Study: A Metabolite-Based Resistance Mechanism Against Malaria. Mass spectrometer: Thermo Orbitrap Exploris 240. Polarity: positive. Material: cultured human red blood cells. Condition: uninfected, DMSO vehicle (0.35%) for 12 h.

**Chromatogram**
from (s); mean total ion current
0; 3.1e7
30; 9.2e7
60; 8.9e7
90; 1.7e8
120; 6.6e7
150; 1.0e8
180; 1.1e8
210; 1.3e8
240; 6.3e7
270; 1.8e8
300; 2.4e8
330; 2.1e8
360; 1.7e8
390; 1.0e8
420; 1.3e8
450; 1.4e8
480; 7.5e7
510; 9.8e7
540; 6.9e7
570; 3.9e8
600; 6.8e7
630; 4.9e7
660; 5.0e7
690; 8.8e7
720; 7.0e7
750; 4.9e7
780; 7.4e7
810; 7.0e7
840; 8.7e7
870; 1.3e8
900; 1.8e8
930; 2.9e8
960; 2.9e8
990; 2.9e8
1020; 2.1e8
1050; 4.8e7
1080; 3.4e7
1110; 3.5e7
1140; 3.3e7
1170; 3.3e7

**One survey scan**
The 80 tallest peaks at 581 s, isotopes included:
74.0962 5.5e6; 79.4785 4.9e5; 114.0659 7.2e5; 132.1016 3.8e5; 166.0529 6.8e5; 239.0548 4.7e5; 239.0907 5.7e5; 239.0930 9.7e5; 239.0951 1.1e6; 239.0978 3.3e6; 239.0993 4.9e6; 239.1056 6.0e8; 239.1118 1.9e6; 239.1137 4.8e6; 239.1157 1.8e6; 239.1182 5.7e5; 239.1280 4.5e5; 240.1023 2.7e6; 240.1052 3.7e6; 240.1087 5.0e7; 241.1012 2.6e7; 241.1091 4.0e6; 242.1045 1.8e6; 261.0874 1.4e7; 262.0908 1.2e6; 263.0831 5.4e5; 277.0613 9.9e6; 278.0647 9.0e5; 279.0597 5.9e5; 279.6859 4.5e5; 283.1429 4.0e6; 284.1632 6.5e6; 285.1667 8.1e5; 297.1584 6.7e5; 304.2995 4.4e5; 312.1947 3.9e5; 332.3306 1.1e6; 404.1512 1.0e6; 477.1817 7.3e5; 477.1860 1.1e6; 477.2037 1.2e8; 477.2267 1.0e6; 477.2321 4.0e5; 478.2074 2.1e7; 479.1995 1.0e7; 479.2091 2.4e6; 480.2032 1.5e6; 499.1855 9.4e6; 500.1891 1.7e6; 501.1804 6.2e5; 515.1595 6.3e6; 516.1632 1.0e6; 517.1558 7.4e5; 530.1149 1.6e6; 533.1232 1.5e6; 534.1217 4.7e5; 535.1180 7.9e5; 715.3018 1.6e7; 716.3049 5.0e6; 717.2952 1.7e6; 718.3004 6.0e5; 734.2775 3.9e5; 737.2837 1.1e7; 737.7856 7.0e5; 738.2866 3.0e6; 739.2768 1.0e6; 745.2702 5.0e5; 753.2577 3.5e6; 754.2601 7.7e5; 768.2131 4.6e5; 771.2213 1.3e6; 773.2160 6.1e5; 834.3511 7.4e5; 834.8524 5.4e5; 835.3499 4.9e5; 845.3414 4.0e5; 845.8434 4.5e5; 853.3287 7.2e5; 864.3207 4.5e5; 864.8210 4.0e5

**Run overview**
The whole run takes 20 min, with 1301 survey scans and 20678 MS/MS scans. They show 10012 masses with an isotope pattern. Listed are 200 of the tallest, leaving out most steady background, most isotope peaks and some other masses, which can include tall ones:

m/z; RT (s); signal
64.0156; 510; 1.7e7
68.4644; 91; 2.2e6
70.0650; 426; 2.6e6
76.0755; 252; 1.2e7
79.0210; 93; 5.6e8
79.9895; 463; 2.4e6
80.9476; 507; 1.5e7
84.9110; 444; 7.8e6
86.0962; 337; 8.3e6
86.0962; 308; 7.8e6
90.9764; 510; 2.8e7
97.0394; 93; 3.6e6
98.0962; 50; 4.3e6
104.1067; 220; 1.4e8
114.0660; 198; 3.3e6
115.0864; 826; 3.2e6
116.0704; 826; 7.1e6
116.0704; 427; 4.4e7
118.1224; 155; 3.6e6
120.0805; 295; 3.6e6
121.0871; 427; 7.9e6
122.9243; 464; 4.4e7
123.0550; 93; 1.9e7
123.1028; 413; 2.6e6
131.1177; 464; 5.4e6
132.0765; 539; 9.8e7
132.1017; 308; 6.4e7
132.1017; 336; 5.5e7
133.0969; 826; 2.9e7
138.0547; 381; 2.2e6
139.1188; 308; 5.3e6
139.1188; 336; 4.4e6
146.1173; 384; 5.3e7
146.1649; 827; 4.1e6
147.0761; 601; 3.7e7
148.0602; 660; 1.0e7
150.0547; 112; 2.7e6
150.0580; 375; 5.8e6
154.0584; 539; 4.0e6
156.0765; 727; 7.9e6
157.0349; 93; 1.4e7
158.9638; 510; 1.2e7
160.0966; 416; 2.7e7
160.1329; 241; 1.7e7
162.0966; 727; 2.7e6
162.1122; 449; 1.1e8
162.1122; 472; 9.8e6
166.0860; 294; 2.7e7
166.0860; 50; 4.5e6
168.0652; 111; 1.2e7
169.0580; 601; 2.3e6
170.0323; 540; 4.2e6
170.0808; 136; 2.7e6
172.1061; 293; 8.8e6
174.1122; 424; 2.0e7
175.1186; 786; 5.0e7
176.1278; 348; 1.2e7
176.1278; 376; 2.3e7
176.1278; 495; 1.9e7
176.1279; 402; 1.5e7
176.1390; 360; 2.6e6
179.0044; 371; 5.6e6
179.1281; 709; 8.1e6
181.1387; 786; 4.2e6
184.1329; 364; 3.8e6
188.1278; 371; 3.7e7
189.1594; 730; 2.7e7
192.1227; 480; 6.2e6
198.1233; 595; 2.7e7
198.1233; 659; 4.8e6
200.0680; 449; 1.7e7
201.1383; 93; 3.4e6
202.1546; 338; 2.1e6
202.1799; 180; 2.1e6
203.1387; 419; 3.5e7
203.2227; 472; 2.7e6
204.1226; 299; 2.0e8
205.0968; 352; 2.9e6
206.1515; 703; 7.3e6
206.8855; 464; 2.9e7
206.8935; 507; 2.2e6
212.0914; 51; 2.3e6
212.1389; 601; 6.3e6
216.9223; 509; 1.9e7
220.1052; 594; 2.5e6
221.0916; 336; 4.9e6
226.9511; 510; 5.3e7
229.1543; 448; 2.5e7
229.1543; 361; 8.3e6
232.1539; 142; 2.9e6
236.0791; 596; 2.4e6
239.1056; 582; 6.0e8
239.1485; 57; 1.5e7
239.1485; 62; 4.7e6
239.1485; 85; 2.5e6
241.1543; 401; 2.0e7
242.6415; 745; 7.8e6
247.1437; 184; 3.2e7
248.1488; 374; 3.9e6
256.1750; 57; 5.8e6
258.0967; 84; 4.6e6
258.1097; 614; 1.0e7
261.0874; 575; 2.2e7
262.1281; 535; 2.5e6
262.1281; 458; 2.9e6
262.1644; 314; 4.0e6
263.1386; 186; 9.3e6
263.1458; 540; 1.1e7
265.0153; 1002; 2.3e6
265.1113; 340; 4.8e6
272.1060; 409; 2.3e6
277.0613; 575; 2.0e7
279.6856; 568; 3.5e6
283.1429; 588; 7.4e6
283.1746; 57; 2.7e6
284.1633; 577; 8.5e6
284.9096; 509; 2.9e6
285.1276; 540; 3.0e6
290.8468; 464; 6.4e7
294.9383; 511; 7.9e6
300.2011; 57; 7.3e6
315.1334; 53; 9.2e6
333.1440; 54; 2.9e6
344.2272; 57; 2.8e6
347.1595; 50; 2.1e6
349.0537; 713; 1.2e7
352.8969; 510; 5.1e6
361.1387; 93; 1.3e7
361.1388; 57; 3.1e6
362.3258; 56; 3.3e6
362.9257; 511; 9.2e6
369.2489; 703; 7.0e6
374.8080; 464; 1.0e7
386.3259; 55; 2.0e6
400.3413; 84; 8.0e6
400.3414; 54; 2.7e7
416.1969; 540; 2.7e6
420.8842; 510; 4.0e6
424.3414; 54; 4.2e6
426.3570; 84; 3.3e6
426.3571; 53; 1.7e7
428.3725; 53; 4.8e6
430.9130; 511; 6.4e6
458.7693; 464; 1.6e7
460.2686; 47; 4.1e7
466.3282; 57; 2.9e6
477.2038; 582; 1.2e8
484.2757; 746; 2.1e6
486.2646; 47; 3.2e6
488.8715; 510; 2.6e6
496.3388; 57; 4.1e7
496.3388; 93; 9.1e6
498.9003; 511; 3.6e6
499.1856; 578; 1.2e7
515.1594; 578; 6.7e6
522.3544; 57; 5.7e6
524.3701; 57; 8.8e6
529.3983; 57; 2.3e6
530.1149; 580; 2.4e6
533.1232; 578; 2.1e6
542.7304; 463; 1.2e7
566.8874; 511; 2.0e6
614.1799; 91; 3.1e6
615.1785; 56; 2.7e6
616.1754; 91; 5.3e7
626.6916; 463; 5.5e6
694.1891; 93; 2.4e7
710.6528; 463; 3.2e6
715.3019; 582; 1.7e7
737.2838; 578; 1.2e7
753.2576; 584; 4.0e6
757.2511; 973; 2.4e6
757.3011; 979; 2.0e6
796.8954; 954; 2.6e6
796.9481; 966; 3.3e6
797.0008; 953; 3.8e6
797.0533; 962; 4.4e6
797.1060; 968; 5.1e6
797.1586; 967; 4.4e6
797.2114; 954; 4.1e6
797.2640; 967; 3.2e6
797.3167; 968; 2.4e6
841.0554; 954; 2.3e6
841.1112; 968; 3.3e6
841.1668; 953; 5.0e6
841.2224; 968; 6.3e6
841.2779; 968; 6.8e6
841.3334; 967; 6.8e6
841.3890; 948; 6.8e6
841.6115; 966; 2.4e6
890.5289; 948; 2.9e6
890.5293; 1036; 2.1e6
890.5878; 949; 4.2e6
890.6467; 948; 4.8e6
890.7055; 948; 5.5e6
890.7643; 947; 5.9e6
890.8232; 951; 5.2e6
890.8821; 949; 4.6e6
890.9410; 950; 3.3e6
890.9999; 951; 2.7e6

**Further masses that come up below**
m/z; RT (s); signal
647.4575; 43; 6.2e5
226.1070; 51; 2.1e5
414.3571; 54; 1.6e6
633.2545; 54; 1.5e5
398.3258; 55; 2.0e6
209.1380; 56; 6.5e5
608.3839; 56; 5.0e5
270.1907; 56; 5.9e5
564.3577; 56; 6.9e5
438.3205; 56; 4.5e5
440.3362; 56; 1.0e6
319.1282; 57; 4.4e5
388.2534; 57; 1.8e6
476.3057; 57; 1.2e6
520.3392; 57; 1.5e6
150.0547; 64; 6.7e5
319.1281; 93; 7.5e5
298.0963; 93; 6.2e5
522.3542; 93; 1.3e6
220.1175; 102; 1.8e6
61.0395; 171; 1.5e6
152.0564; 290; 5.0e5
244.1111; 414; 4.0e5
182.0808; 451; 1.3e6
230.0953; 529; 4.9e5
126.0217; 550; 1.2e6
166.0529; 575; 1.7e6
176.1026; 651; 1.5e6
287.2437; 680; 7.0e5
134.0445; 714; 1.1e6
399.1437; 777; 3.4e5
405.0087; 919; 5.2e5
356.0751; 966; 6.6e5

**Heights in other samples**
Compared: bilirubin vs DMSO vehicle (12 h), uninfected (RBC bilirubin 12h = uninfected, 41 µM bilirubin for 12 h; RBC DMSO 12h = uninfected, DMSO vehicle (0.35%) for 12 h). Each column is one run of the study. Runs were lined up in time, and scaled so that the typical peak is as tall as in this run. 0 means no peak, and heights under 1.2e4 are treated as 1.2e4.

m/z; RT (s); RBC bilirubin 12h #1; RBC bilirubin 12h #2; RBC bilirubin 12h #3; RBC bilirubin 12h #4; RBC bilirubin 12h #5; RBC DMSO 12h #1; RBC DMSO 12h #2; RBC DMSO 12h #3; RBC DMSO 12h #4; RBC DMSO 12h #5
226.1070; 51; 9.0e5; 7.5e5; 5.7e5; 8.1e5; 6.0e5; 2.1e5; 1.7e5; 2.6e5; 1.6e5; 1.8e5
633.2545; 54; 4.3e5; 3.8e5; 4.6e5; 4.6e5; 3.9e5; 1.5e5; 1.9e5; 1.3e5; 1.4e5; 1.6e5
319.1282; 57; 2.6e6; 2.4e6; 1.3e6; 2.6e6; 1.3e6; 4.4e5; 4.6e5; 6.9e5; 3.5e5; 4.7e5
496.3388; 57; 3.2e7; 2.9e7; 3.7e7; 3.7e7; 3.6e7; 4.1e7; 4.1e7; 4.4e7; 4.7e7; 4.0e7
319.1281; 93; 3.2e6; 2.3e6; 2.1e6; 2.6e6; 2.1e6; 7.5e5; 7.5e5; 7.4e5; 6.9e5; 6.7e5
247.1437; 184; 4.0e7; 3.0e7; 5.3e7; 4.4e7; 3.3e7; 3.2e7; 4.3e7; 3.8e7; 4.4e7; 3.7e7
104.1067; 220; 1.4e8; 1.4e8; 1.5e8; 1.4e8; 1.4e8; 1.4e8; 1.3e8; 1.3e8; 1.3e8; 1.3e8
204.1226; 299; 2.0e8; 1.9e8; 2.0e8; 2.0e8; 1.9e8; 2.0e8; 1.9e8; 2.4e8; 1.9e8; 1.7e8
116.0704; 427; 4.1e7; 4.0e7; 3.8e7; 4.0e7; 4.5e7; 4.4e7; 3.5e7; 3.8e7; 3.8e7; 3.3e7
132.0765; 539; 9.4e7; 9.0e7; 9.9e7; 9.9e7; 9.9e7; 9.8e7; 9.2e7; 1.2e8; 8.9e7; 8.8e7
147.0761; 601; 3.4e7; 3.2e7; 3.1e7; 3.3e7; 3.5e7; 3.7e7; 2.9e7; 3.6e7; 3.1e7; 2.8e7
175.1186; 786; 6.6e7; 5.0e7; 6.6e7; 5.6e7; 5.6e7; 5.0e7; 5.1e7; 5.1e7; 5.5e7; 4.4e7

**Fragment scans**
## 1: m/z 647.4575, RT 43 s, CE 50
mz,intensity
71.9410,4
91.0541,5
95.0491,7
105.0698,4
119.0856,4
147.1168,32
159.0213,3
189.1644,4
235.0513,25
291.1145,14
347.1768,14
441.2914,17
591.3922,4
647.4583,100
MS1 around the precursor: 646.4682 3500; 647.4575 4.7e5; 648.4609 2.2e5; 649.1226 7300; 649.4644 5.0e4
[M+H]+ of C42H63O3P; best candidate, uncertain: Irgafos 168, CC(C)(C)c1ccc(OP(Oc2ccc(C(C)(C)C)cc2C(C)(C)C)Oc2ccc(C(C)(C)C)cc2C(C)(C)C)c(C(C)(C)C)c1. Likely class: Benzene and substituted derivatives.
Fragment ions:
  647.4583 = C42H64O3P+ (precursor)
  347.1768 = C20H28O3P+
  291.1145 = C16H20O3P+
  235.0513 = C12H12O3P+
  189.1644 = C14H21+
  159.0213 = C6H8O3P+
  147.1168 = C11H15+
  119.0856 = C9H11+
  105.0698 = C8H9+
  91.0541 = C7H7+
Ranked candidates for C42H63O3P [M+H]+:
  Irgafos 168, CC(C)(C)c1ccc(OP(Oc2ccc(C(C)(C)C)cc2C(C)(C)C)Oc2ccc(C(C)(C)C)cc2C(C)(C)C)c(C(C)(C)C)c1 0.59
  tris(3,5-ditert-butylphenyl) phosphite, CC(C)(C)c1cc(OP(Oc2cc(C(C)(C)C)cc(C(C)(C)C)c2)Oc2cc(C(C)(C)C)cc(C(C)(C)C)c2)cc(C(C)(C)C)c1 0.03
  tris(2,5-ditert-butylphenyl) phosphite, CC(C)(C)c1ccc(C(C)(C)C)c(OP(Oc2cc(C(C)(C)C)ccc2C(C)(C)C)Oc2cc(C(C)(C)C)ccc2C(C)(C)C)c1 0.03
  none of these 0.35

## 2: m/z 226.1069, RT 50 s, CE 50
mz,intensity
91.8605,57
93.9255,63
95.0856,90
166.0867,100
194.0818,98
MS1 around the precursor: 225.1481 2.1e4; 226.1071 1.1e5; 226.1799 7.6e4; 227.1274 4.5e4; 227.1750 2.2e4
C11H16NO4+; most likely C11H15NO4 as [M+H]+. No structure assigned.
Fragment ions:
  194.0818 = C10H12NO3+ (CH4O lost)
  166.0867 = C9H12NO2+ (C2H4O2 lost)
  95.0856 = C7H11+
Ranked candidates for C11H15NO4 [M+H]+:
  COC(=O)C1=C(C)NC(C)=C(C(=O)OC)C1 0.28
  none of these 0.72

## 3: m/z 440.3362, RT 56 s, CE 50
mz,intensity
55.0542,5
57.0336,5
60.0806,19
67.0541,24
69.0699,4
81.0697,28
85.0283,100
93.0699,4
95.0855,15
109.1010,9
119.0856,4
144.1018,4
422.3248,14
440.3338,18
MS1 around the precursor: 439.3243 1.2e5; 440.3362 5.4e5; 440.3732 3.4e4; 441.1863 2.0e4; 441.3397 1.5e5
CAR 18:2;O, C25H45NO5, [M+H]+; acylcarnitine by its class-specific fragments.
Fragment ions:
  440.3338 = C25H46NO5+ (precursor)
  422.3248 = C25H44NO4+ (H2O lost)
  144.1018 = C7H14NO2+
  119.0856 = C9H11+
  109.1010 = C8H13+
  95.0855 = C7H11+
  85.0283 = C4H5O2+
  81.0697 = C6H9+
  69.0699 = C5H9+
  67.0541 = C5H7+
  60.0806 = C3H10N+
  57.0336 = C3H5O+
  55.0542 = C4H7+

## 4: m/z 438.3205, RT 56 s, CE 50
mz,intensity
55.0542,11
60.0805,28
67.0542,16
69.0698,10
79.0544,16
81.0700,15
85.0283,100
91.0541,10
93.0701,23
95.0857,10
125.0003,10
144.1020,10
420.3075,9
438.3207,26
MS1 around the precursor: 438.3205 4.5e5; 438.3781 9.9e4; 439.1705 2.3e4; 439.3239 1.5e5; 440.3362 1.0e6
[M+H]+ of CAR 18:3;O, C25H43NO5 (rule-based lipid annotation).
Fragment ions:
  438.3207 = C25H44NO5+ (precursor)
  144.1020 = C7H14NO2+
  95.0857 = C7H11+
  93.0701 = C7H9+
  91.0541 = C7H7+
  85.0283 = C4H5O2+
  81.0700 = C6H9+
  79.0544 = C6H7+
  69.0698 = C5H9+
  67.0542 = C5H7+
  60.0805 = C3H10N+
  55.0542 = C4H7+

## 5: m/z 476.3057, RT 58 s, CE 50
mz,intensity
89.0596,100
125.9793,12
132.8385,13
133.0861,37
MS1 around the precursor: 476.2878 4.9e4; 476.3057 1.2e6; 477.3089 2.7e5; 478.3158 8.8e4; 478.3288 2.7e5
[M+NH4]+ of C20H42O11, probably decaethylene glycol, OCCOCCOCCOCCOCCOCCOCCOCCOCCOCCO. Likely class: Organooxygen compounds.
Fragment ions:
  133.0861 = C6H13O3+
  89.0596 = C4H9O2+
Ranked candidates for C20H42O11 [M+NH4]+:
  decaethylene glycol, OCCOCCOCCOCCOCCOCCOCCOCCOCCOCCO 0.83
  none of these 0.17

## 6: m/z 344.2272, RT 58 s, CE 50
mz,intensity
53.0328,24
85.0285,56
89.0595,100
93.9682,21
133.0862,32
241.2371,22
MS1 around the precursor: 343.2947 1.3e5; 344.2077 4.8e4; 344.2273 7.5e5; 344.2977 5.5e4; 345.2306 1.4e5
Best structure, with high confidence: heptaethylene glycol, OCCOCCOCCOCCOCCOCCOCCO (C14H30O8, [M+NH4]+). Likely class: Organooxygen compounds.
Fragment ions:
  133.0862 = C6H13O3+
  89.0595 = C4H9O2+
  85.0285 = C4H5O2+
Ranked candidates for C14H30O8 [M+NH4]+:
  heptaethylene glycol, OCCOCCOCCOCCOCCOCCOCCO 0.93
  none of these 0.07

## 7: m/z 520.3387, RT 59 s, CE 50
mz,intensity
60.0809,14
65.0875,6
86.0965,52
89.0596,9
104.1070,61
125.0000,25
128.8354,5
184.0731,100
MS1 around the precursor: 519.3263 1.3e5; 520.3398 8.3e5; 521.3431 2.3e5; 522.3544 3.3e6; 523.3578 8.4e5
LPC 18:2, C26H50NO7P, [M+H]+; lysophosphatidylcholine by its class-specific fragments. The chain is known only by its carbons and double bonds.
Fragment ions:
  184.0731 = C5H15NO4P+
  125.0000 = C2H6O4P+
  104.1070 = C5H14NO+
  86.0965 = C5H12N+
  60.0809 = C3H10N+

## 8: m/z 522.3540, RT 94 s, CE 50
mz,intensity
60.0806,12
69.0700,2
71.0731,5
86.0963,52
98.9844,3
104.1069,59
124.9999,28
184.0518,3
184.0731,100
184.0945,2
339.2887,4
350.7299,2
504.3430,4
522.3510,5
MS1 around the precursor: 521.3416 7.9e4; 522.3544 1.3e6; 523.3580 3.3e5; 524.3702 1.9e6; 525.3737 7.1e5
LPC 18:1, C26H52NO7P, [M+H]+; lysophosphatidylcholine by its class-specific fragments. The chain is known only by its carbons and double bonds.
Fragment ions:
  522.3510 = C26H53NO7P+ (precursor)
  504.3430 = C26H51NO6P+ (H2O lost)
  184.0731 = C5H15NO4P+
  124.9999 = C2H6O4P+
  104.1069 = C5H14NO+
  86.0963 = C5H12N+
  60.0806 = C3H10N+

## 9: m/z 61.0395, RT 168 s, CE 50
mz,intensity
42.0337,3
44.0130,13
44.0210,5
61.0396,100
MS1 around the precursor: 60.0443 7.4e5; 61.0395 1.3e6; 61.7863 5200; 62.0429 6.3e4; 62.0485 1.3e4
[M+H]+ of CH4N2O, probably Urea, NC(N)=O. Likely class: Organic carbonic acids and derivatives.
Fragment ions:
  61.0396 = CH5N2O+ (precursor)
  44.0130 = CH2NO+ (NH3 lost)
Ranked candidates for CH4N2O [M+H]+:
  Urea, NC(N)=O 0.79
  none of these 0.21

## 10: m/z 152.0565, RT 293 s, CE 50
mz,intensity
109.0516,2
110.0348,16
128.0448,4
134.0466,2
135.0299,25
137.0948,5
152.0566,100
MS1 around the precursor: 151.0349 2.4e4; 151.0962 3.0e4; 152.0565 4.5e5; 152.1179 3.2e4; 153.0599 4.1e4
Neutral formula C5H5N5O ([M+H]+); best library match guanine, SMILES c12[nH]cnc1nc(N)nc2O. No standard was run, so an isomer is possible. Belongs to Imidazopyrimidines.
Fragment ions:
  152.0566 = C5H6N5O+ (precursor)
  135.0299 = C5H3N4O+ (NH3 lost)
  134.0466 = C5H4N5+ (H2O lost)
  110.0348 = C4H4N3O+ (CH2N2 lost)
  109.0516 = C4H5N4+ (HNCO lost)

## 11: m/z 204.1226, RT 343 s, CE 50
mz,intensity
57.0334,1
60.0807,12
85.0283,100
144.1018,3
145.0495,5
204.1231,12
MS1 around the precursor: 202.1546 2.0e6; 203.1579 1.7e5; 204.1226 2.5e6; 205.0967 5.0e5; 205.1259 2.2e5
Neutral formula C9H17NO4 ([M+H]+); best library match Acetylcarnitine, SMILES CC(=O)OC(CC(=O)[O-])C[N+](C)(C)C. In shorthand, CAR 2:0. No standard was run, so an isomer is possible. (Lipids and lipid-like molecules > Fatty Acyls).
Fragment ions:
  204.1231 = C9H18NO4+ (precursor)
  145.0495 = C6H9O4+ (C3H9N lost)
  144.1018 = C7H14NO2+ (C2H4O2 lost)
  85.0283 = C4H5O2+ acylcarnitine marker
  60.0807 = C3H10N+ protonated trimethylamine
  57.0334 = C3H5O+

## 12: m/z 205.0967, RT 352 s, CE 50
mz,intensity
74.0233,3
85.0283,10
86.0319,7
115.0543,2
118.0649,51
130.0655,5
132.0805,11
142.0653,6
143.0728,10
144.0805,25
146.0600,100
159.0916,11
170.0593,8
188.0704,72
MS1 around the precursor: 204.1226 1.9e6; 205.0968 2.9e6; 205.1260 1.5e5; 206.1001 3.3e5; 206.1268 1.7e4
Putatively Tryptophan (C11H12N2O2, [M+H]+): NC(Cc1c[nH]c2ccccc12)C(=O)O. Compound class: Organoheterocyclic compounds > Indoles and derivatives.
Fragment ions:
  188.0704 = C11H10NO2+ (NH3 lost)
  170.0593 = C11H8NO+ (H2O + NH3 lost)
  159.0916 = C10H11N2+ tryptophan immonium
  146.0600 = C9H8NO+ (C2H5NO lost)
  144.0805 = C10H10N+ (CH3NO2 lost)
  143.0728 = C10H9N+•
  142.0653 = C10H8N+ (CH5NO2 lost)
  132.0805 = C9H10N+ (C2H3NO2 lost)
  130.0655 = C9H8N+ indolylmethyl (quinolinium)
  118.0649 = C8H8N+ (C3H5NO2 lost)
  115.0543 = C9H7+ (C2H6N2O2 lost)
  74.0233 = C2H4NO2+

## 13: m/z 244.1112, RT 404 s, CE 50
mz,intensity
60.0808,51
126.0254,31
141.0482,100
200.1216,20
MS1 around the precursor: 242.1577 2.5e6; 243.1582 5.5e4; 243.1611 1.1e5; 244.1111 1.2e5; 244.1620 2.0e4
[M+H]+ of C10H17N3O2S, probably S-methyl-ergothioneine, CSc1ncc(CC(C(=O)[O-])[N+](C)(C)C)[nH]1. Likely class: Carboxylic acids and derivatives.
Fragment ions:
  200.1216 = C9H18N3S+ (CO2 lost)
  141.0482 = C6H9N2S+
  126.0254 = C5H6N2S+•
  60.0808 = C3H10N+ protonated trimethylamine
Ranked candidates for C10H17N3O2S [M+H]+:
  S-methyl-ergothioneine, CSc1ncc(CC(C(=O)[O-])[N+](C)(C)C)[nH]1 0.81
  none of these 0.19

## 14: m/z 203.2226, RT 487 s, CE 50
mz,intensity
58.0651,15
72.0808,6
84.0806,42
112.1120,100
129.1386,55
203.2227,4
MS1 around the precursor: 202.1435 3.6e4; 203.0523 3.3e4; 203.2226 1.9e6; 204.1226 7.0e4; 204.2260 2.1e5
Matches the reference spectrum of Spermine. Formula C10H26N4, ion [M+H]+, structure NCCCNCCCCNCCCN. (Organic nitrogen compounds / Organonitrogen compounds).
Fragment ions:
  203.2227 = C10H27N4+ (precursor)
  129.1386 = C7H17N2+ (C3H10N2 lost)
  84.0806 = C5H10N+
  72.0808 = C4H10N+
  58.0651 = C3H8N+

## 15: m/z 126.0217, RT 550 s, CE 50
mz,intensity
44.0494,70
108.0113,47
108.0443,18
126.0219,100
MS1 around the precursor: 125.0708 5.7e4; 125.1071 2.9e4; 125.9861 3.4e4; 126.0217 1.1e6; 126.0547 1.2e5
Best structure, with high confidence: Taurine, NCCS(=O)(=O)O (C2H7NO3S, [M+H]+). Likely class: Organic sulfonic acids and derivatives.
Fragment ions:
  126.0219 = C2H8NO3S+ (precursor)
  108.0113 = C2H6NO2S+ (H2O lost)
  44.0494 = C2H6N+ (H2O3S lost)
Ranked candidates for C2H7NO3S [M+H]+:
  Taurine, NCCS(=O)(=O)O 0.96
  none of these 0.04

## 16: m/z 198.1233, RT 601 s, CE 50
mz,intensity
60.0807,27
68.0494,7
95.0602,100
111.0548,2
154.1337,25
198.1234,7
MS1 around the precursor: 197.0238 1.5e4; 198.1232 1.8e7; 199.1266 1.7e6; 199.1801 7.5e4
[M+H]+ of C9H15N3O2, probably Hercynine, C[N+](C)(C)C(Cc1cnc[nH]1)C(=O)[O-]. Likely class: Carboxylic acids and derivatives.
Fragment ions:
  198.1234 = C9H16N3O2+ (precursor)
  154.1337 = C8H16N3+ (CO2 lost)
  95.0602 = C5H7N2+
  68.0494 = C4H6N+
  60.0807 = C3H10N+ protonated trimethylamine
Ranked candidates for C9H15N3O2 [M+H]+:
  Hercynine, C[N+](C)(C)C(Cc1cnc[nH]1)C(=O)[O-] 0.71
  none of these 0.29

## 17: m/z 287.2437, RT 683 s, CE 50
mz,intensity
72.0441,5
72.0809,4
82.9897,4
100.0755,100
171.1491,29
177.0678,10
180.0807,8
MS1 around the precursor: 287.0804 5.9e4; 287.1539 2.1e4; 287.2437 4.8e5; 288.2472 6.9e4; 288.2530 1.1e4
[M+H]+ of C14H30N4O2; best candidate, uncertain: N1,N12-Diacetylspermine, CC(=O)NCCCNCCCCNCCCNC(C)=O.
Fragment ions:
  171.1491 = C9H19N2O+
  100.0755 = C5H10NO+
  72.0809 = C4H10N+
  72.0441 = C3H6NO+
Ranked candidates for C14H30N4O2 [M+H]+:
  N1,N12-Diacetylspermine, CC(=O)NCCCNCCCCNCCCNC(C)=O 0.67
  none of these 0.33

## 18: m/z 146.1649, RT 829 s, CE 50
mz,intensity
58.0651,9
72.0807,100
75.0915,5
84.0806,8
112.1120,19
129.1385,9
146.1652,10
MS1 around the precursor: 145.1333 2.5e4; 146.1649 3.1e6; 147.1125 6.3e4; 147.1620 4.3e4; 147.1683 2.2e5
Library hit: spermidine; C7H19N3; [M+H]+; NCCCCNCCCN. Compound class: Organic nitrogen compounds > Organonitrogen compounds.
Fragment ions:
  146.1652 = C7H20N3+ (precursor)
  129.1385 = C7H17N2+ (NH3 lost)
  75.0915 = C3H11N2+ (C4H9N lost)
  72.0807 = C4H10N+ (C3H10N2 lost)
  58.0651 = C3H8N+ (C4H12N2 lost)

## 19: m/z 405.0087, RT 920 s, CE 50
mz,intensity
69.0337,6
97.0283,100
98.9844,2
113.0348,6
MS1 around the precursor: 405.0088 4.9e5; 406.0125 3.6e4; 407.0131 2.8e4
Uridine 5'-diphosphate, O=c1ccn(C2OC(COP(=O)(O)OP(=O)(O)O)C(O)C2O)c(=O)[nH]1 or a close isomer (C9H14N2O12P2, [M+H]+). Likely class: Pyrimidine nucleotides.
Fragment ions:
  113.0348 = C4H5N2O2+
  97.0283 = C5H5O2+
  69.0337 = C4H5O+

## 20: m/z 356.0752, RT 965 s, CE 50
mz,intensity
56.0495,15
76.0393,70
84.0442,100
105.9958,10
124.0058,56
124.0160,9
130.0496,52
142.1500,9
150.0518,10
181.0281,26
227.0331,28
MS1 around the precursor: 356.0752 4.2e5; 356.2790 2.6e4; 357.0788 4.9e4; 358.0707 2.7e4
Likely Glutathionesulfonic acid, NC(CCC(=O)NC(CS(=O)(=O)O)C(=O)NCC(=O)O)C(=O)O or a close isomer (C10H17N3O9S, [M+H]+). Likely class: Carboxylic acids and derivatives.
Fragment ions:
  227.0331 = C5H11N2O6S+
  181.0281 = C4H9N2O4S+
  130.0496 = C5H8NO3+
  124.0058 = C2H6NO3S+
  105.9958 = C2H4NO2S+
  84.0442 = C4H6NO+
  76.0393 = C2H6NO2+
  56.0495 = C3H6N+

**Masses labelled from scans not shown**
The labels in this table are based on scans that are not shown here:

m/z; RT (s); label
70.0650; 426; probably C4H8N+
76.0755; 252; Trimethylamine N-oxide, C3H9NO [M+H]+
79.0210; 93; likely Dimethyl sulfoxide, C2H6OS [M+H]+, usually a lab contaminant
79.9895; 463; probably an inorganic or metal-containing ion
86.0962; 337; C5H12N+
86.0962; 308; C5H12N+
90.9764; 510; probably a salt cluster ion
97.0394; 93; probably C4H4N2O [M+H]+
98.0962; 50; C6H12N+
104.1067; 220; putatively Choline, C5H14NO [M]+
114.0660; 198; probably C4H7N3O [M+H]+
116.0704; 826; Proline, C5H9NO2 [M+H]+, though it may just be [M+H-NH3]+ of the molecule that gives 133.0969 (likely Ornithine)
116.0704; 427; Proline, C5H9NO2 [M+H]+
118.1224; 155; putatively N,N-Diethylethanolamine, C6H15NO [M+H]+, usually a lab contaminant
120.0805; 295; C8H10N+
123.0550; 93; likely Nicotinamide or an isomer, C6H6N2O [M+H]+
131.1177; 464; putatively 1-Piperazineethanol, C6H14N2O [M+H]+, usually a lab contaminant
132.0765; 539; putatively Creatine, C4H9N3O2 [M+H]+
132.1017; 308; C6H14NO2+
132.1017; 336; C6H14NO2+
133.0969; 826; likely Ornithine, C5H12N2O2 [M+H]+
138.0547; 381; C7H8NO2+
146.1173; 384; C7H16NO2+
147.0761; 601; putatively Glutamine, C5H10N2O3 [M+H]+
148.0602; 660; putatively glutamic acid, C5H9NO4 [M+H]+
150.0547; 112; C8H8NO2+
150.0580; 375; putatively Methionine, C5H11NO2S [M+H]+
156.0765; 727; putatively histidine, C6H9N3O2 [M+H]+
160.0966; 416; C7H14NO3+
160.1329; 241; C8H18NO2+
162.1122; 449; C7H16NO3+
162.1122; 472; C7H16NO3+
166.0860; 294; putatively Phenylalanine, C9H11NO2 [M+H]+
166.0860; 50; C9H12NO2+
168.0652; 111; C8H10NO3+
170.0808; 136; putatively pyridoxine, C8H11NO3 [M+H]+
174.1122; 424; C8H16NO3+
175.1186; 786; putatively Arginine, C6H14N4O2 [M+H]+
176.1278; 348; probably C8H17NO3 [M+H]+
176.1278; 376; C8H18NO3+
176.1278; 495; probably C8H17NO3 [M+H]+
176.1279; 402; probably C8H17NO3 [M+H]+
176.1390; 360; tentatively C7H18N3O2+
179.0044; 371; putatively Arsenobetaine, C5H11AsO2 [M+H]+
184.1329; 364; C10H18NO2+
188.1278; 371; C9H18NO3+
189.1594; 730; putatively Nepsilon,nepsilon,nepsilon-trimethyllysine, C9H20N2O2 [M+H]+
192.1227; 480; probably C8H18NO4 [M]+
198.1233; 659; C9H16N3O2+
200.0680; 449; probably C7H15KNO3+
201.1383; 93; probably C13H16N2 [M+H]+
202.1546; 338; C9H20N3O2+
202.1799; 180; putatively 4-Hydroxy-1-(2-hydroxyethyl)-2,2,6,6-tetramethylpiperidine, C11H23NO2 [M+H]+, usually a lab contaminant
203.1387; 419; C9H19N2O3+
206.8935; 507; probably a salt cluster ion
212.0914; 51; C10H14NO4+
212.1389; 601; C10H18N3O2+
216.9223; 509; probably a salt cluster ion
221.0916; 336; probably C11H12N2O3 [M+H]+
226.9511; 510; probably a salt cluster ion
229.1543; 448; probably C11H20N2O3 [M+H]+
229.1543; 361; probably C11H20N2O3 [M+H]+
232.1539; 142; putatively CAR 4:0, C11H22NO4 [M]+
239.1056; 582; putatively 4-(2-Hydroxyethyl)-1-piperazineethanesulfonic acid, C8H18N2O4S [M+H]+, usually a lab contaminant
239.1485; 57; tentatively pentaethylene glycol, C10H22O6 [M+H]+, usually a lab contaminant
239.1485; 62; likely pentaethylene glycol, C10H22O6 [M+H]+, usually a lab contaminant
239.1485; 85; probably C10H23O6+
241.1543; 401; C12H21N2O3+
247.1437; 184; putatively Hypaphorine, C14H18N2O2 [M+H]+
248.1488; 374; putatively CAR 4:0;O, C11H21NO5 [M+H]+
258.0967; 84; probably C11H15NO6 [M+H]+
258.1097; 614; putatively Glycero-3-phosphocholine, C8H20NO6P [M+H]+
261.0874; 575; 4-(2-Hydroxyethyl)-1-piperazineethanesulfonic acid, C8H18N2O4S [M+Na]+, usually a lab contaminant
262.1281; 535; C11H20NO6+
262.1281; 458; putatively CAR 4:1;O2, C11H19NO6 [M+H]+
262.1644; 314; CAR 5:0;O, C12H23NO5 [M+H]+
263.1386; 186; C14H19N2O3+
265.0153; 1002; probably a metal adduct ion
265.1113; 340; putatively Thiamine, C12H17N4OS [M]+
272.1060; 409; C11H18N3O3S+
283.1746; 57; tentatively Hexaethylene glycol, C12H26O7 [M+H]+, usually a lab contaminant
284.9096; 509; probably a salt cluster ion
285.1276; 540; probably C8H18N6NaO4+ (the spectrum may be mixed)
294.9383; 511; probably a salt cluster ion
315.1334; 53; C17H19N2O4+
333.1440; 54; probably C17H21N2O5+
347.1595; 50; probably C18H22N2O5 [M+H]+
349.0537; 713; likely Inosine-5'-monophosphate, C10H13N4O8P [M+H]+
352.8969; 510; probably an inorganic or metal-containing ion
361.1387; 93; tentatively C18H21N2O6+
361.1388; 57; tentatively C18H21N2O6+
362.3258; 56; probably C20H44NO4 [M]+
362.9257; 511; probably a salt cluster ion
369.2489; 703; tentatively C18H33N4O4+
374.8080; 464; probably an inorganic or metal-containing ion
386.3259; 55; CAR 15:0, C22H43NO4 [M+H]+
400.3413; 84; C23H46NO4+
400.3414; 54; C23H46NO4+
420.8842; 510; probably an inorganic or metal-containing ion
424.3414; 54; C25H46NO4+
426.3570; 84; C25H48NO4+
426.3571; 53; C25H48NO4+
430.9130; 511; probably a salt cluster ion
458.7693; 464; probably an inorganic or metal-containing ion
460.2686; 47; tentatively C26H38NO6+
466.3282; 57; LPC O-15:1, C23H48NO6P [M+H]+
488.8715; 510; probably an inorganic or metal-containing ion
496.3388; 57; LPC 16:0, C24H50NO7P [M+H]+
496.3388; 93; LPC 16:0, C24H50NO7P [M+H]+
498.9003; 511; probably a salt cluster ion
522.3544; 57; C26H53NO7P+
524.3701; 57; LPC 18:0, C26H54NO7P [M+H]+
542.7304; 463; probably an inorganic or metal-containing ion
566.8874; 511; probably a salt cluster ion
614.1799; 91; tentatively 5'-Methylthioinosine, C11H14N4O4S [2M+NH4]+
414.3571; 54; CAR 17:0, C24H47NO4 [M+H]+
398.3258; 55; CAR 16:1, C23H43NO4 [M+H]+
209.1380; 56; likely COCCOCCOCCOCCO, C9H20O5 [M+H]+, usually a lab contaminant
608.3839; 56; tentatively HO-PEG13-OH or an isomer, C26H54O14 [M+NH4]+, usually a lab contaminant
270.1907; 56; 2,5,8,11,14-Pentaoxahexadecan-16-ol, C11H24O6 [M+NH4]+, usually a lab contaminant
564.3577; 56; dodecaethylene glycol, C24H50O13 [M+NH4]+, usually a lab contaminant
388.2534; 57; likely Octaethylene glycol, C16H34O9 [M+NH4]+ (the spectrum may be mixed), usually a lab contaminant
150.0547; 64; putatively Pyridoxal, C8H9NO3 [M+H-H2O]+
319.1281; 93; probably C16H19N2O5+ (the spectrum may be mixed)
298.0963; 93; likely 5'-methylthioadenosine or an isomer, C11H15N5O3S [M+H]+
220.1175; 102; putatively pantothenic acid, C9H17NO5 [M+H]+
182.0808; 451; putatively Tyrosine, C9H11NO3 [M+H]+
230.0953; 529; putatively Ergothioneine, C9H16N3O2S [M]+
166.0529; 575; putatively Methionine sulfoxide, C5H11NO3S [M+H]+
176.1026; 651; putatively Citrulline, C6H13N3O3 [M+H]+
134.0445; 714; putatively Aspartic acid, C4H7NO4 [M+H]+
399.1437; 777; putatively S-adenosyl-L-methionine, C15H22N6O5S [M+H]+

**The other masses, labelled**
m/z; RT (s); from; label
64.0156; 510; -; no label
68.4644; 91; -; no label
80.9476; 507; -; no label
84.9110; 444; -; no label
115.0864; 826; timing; probably [M+H-H2O]+ of the molecule that gives 133.0969 (likely Ornithine)
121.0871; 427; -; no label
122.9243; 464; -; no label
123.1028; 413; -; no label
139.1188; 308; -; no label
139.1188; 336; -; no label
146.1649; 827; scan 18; putatively spermidine, C7H19N3 [M+H]+
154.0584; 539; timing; probably [M+Na]+ of the molecule that gives 132.0765 (putatively Creatine)
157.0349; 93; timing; probably [2M+H]+ of the molecule that gives 79.0210 (likely Dimethyl sulfoxide), usually a lab contaminant
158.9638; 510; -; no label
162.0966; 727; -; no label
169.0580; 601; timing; probably [M+Na]+ of the molecule that gives 147.0761 (putatively Glutamine)
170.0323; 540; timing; probably [M+K]+ of the molecule that gives 132.0765 (putatively Creatine)
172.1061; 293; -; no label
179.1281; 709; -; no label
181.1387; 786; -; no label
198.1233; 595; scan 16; likely Hercynine, C9H15N3O2 [M+H]+
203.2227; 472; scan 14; putatively Spermine, C10H26N4 [M+H]+
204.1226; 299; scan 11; putatively Acetylcarnitine, C9H17NO4 [M+H]+
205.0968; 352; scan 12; putatively Tryptophan, C11H12N2O2 [M+H]+
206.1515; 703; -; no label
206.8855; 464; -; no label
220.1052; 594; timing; probably [M+Na]+ of the molecule that gives 198.1233 (likely Hercynine)
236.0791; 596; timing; probably [M+K]+ of the molecule that gives 198.1233 (likely Hercynine)
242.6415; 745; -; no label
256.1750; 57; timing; probably [M+NH4]+ of the molecule that gives 239.1485 (tentatively pentaethylene glycol), usually a lab contaminant
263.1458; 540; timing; probably [2M+H]+ of the molecule that gives 132.0765 (putatively Creatine)
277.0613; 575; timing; probably [M+K]+ of the molecule that gives 261.0874 (C8H18N2O4S), usually a lab contaminant
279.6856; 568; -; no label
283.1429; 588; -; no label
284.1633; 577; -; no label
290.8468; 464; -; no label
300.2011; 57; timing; probably [M+NH4]+ of the molecule that gives 283.1746 (tentatively Hexaethylene glycol), usually a lab contaminant
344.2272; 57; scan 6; heptaethylene glycol, C14H30O8 [M+NH4]+, usually a lab contaminant
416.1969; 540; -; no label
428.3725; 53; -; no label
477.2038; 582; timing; probably [2M+H]+ of the molecule that gives 239.1056 (C8H18N2O4S), usually a lab contaminant
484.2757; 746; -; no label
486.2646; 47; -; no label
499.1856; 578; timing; probably [2M+Na]+ of the molecule that gives 261.0874 (C8H18N2O4S), usually a lab contaminant
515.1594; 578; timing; probably [2M+K]+ of the molecule that gives 261.0874 (C8H18N2O4S), usually a lab contaminant
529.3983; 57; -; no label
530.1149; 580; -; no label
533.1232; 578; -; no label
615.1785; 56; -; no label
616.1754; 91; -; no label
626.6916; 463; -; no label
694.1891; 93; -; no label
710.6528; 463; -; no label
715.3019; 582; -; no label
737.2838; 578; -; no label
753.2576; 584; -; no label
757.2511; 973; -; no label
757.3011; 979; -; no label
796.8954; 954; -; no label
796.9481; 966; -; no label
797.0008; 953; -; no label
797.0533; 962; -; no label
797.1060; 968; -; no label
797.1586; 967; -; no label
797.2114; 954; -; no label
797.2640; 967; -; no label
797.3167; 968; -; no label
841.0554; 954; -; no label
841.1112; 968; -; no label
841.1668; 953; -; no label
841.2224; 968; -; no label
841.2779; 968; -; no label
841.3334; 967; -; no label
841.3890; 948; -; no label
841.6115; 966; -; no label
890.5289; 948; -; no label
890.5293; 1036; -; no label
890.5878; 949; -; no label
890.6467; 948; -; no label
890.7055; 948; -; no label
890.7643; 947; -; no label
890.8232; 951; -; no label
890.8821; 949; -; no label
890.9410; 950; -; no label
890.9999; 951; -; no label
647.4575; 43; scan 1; tentatively Irgafos 168, C42H63O3P [M+H]+, usually a lab contaminant
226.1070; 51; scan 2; probably C11H15NO4 [M+H]+
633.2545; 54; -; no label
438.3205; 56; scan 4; CAR 18:3;O, C25H43NO5 [M+H]+
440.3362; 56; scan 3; CAR 18:2;O, C25H45NO5 [M+H]+
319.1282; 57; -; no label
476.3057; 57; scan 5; likely decaethylene glycol, C20H42O11 [M+NH4]+, usually a lab contaminant
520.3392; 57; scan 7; LPC 18:2, C26H50NO7P [M+H]+
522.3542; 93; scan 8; LPC 18:1, C26H52NO7P [M+H]+
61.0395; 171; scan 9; likely Urea, CH4N2O [M+H]+
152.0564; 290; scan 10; putatively guanine, C5H5N5O [M+H]+
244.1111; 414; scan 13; likely S-methyl-ergothioneine, C10H17N3O2S [M+H]+
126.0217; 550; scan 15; Taurine, C2H7NO3S [M+H]+
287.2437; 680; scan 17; tentatively N1,N12-Diacetylspermine, C14H30N4O2 [M+H]+
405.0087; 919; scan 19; Uridine 5'-diphosphate or an isomer, C9H14N2O12P2 [M+H]+
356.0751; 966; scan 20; likely Glutathionesulfonic acid or an isomer, C10H17N3O9S [M+H]+

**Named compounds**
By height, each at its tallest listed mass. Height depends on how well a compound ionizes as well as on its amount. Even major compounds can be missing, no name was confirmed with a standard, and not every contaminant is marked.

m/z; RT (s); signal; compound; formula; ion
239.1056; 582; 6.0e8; putatively 4-(2-Hydroxyethyl)-1-piperazineethanesulfonic acid, usually a lab contaminant; C8H18N2O4S; [M+H]+
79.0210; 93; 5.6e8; likely Dimethyl sulfoxide, usually a lab contaminant; C2H6OS; [M+H]+
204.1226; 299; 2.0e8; putatively Acetylcarnitine; C9H17NO4; [M+H]+
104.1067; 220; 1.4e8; putatively Choline; C5H14NO; [M]+
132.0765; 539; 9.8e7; putatively Creatine; C4H9N3O2; [M+H]+
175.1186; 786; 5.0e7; putatively Arginine; C6H14N4O2; [M+H]+
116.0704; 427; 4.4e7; Proline; C5H9NO2; [M+H]+
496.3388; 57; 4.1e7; LPC 16:0; C24H50NO7P; [M+H]+
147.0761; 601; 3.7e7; putatively Glutamine; C5H10N2O3; [M+H]+
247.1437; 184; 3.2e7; putatively Hypaphorine; C14H18N2O2; [M+H]+
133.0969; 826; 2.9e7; likely Ornithine; C5H12N2O2; [M+H]+
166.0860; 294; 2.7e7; putatively Phenylalanine; C9H11NO2; [M+H]+
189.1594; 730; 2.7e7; putatively Nepsilon,nepsilon,nepsilon-trimethyllysine; C9H20N2O2; [M+H]+
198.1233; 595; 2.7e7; likely Hercynine; C9H15N3O2; [M+H]+
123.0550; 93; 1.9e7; likely Nicotinamide or an isomer; C6H6N2O; [M+H]+
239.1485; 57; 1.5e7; tentatively pentaethylene glycol, usually a lab contaminant; C10H22O6; [M+H]+
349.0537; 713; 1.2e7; likely Inosine-5'-monophosphate; C10H13N4O8P; [M+H]+
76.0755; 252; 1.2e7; Trimethylamine N-oxide; C3H9NO; [M+H]+
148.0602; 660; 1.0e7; putatively glutamic acid; C5H9NO4; [M+H]+
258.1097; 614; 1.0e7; putatively Glycero-3-phosphocholine; C8H20NO6P; [M+H]+
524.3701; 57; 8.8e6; LPC 18:0; C26H54NO7P; [M+H]+
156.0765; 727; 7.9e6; putatively histidine; C6H9N3O2; [M+H]+
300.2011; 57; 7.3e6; tentatively Hexaethylene glycol, usually a lab contaminant; C12H26O7; probably [M+NH4]+
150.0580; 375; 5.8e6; putatively Methionine; C5H11NO2S; [M+H]+
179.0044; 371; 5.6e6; putatively Arsenobetaine; C5H11AsO2; [M+H]+
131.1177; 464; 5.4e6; putatively 1-Piperazineethanol, usually a lab contaminant; C6H14N2O; [M+H]+
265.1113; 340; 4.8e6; putatively Thiamine; C12H17N4OS; [M]+
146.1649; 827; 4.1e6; putatively spermidine; C7H19N3; [M+H]+
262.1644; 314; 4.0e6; CAR 5:0;O; C12H23NO5; [M+H]+
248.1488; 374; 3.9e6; putatively CAR 4:0;O; C11H21NO5; [M+H]+
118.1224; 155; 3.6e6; putatively N,N-Diethylethanolamine, usually a lab contaminant; C6H15NO; [M+H]+
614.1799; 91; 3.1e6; tentatively 5'-Methylthioinosine; C11H14N4O4S; [2M+NH4]+
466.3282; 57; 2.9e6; LPC O-15:1; C23H48NO6P; [M+H]+
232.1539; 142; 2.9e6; putatively CAR 4:0; C11H22NO4; [M]+
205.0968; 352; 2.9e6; putatively Tryptophan; C11H12N2O2; [M+H]+
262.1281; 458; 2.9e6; putatively CAR 4:1;O2; C11H19NO6; [M+H]+
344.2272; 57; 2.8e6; heptaethylene glycol, usually a lab contaminant; C14H30O8; [M+NH4]+
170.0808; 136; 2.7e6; putatively pyridoxine; C8H11NO3; [M+H]+
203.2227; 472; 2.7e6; putatively Spermine; C10H26N4; [M+H]+
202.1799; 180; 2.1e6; putatively 4-Hydroxy-1-(2-hydroxyethyl)-2,2,6,6-tetramethylpiperidine, usually a lab contaminant; C11H23NO2; [M+H]+
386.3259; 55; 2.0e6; CAR 15:0; C22H43NO4; [M+H]+
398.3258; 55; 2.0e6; CAR 16:1; C23H43NO4; [M+H]+
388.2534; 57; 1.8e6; likely Octaethylene glycol (the spectrum may be mixed), usually a lab contaminant; C16H34O9; [M+NH4]+
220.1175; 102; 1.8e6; putatively pantothenic acid; C9H17NO5; [M+H]+
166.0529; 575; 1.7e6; putatively Methionine sulfoxide; C5H11NO3S; [M+H]+
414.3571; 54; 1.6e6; CAR 17:0; C24H47NO4; [M+H]+
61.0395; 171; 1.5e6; likely Urea; CH4N2O; [M+H]+
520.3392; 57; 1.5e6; LPC 18:2; C26H50NO7P; [M+H]+
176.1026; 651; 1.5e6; putatively Citrulline; C6H13N3O3; [M+H]+
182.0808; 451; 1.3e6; putatively Tyrosine; C9H11NO3; [M+H]+
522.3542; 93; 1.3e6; LPC 18:1; C26H52NO7P; [M+H]+
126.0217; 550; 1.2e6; Taurine; C2H7NO3S; [M+H]+
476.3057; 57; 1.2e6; likely decaethylene glycol, usually a lab contaminant; C20H42O11; [M+NH4]+
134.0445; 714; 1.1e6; putatively Aspartic acid; C4H7NO4; [M+H]+
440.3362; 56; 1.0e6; CAR 18:2;O; C25H45NO5; [M+H]+
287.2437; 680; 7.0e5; tentatively N1,N12-Diacetylspermine; C14H30N4O2; [M+H]+
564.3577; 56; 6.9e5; dodecaethylene glycol, usually a lab contaminant; C24H50O13; [M+NH4]+
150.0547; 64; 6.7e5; putatively Pyridoxal; C8H9NO3; [M+H-H2O]+
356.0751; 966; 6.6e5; likely Glutathionesulfonic acid or an isomer; C10H17N3O9S; [M+H]+
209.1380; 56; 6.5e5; likely COCCOCCOCCOCCO, usually a lab contaminant; C9H20O5; [M+H]+
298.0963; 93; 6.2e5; likely 5'-methylthioadenosine or an isomer; C11H15N5O3S; [M+H]+
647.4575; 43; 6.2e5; tentatively Irgafos 168, usually a lab contaminant; C42H63O3P; [M+H]+
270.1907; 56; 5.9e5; 2,5,8,11,14-Pentaoxahexadecan-16-ol, usually a lab contaminant; C11H24O6; [M+NH4]+
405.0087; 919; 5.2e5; Uridine 5'-diphosphate or an isomer; C9H14N2O12P2; [M+H]+
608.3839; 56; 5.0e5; tentatively HO-PEG13-OH or an isomer, usually a lab contaminant; C26H54O14; [M+NH4]+
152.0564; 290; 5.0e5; putatively guanine; C5H5N5O; [M+H]+
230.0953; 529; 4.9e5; putatively Ergothioneine; C9H16N3O2S; [M]+
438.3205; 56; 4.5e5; CAR 18:3;O; C25H43NO5; [M+H]+
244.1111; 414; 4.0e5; likely S-methyl-ergothioneine; C10H17N3O2S; [M+H]+
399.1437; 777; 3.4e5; putatively S-adenosyl-L-methionine; C15H22N6O5S; [M+H]+

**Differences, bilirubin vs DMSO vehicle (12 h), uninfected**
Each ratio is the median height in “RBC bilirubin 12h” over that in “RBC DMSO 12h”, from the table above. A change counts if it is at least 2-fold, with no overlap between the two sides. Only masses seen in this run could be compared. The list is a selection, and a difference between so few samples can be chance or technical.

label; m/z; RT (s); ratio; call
no label; 319.1282; 57; 5.2; up in RBC bilirubin 12h
probably C11H15NO4 [M+H]+; 226.1070; 51; 4.2; up in RBC bilirubin 12h
probably C16H19N2O5+ (the spectrum may be mixed); 319.1281; 93; 3.1; up in RBC bilirubin 12h
no label; 633.2545; 54; 2.9; up in RBC bilirubin 12h
putatively Arginine, C6H14N4O2 [M+H]+; 175.1186; 786; 1.1; no clear difference
putatively Choline, C5H14NO [M]+; 104.1067; 220; 1.1; no clear difference
putatively Creatine, C4H9N3O2 [M+H]+; 132.0765; 539; 1.1; no clear difference
putatively Glutamine, C5H10N2O3 [M+H]+; 147.0761; 601; 1.1; no clear difference
putatively Acetylcarnitine, C9H17NO4 [M+H]+; 204.1226; 299; 1.1; no clear difference
Proline, C5H9NO2 [M+H]+; 116.0704; 427; 1.1; no clear difference
putatively Hypaphorine, C14H18N2O2 [M+H]+; 247.1437; 184; 1.1; no clear difference
LPC 16:0, C24H50NO7P [M+H]+; 496.3388; 57; 0.88; no clear difference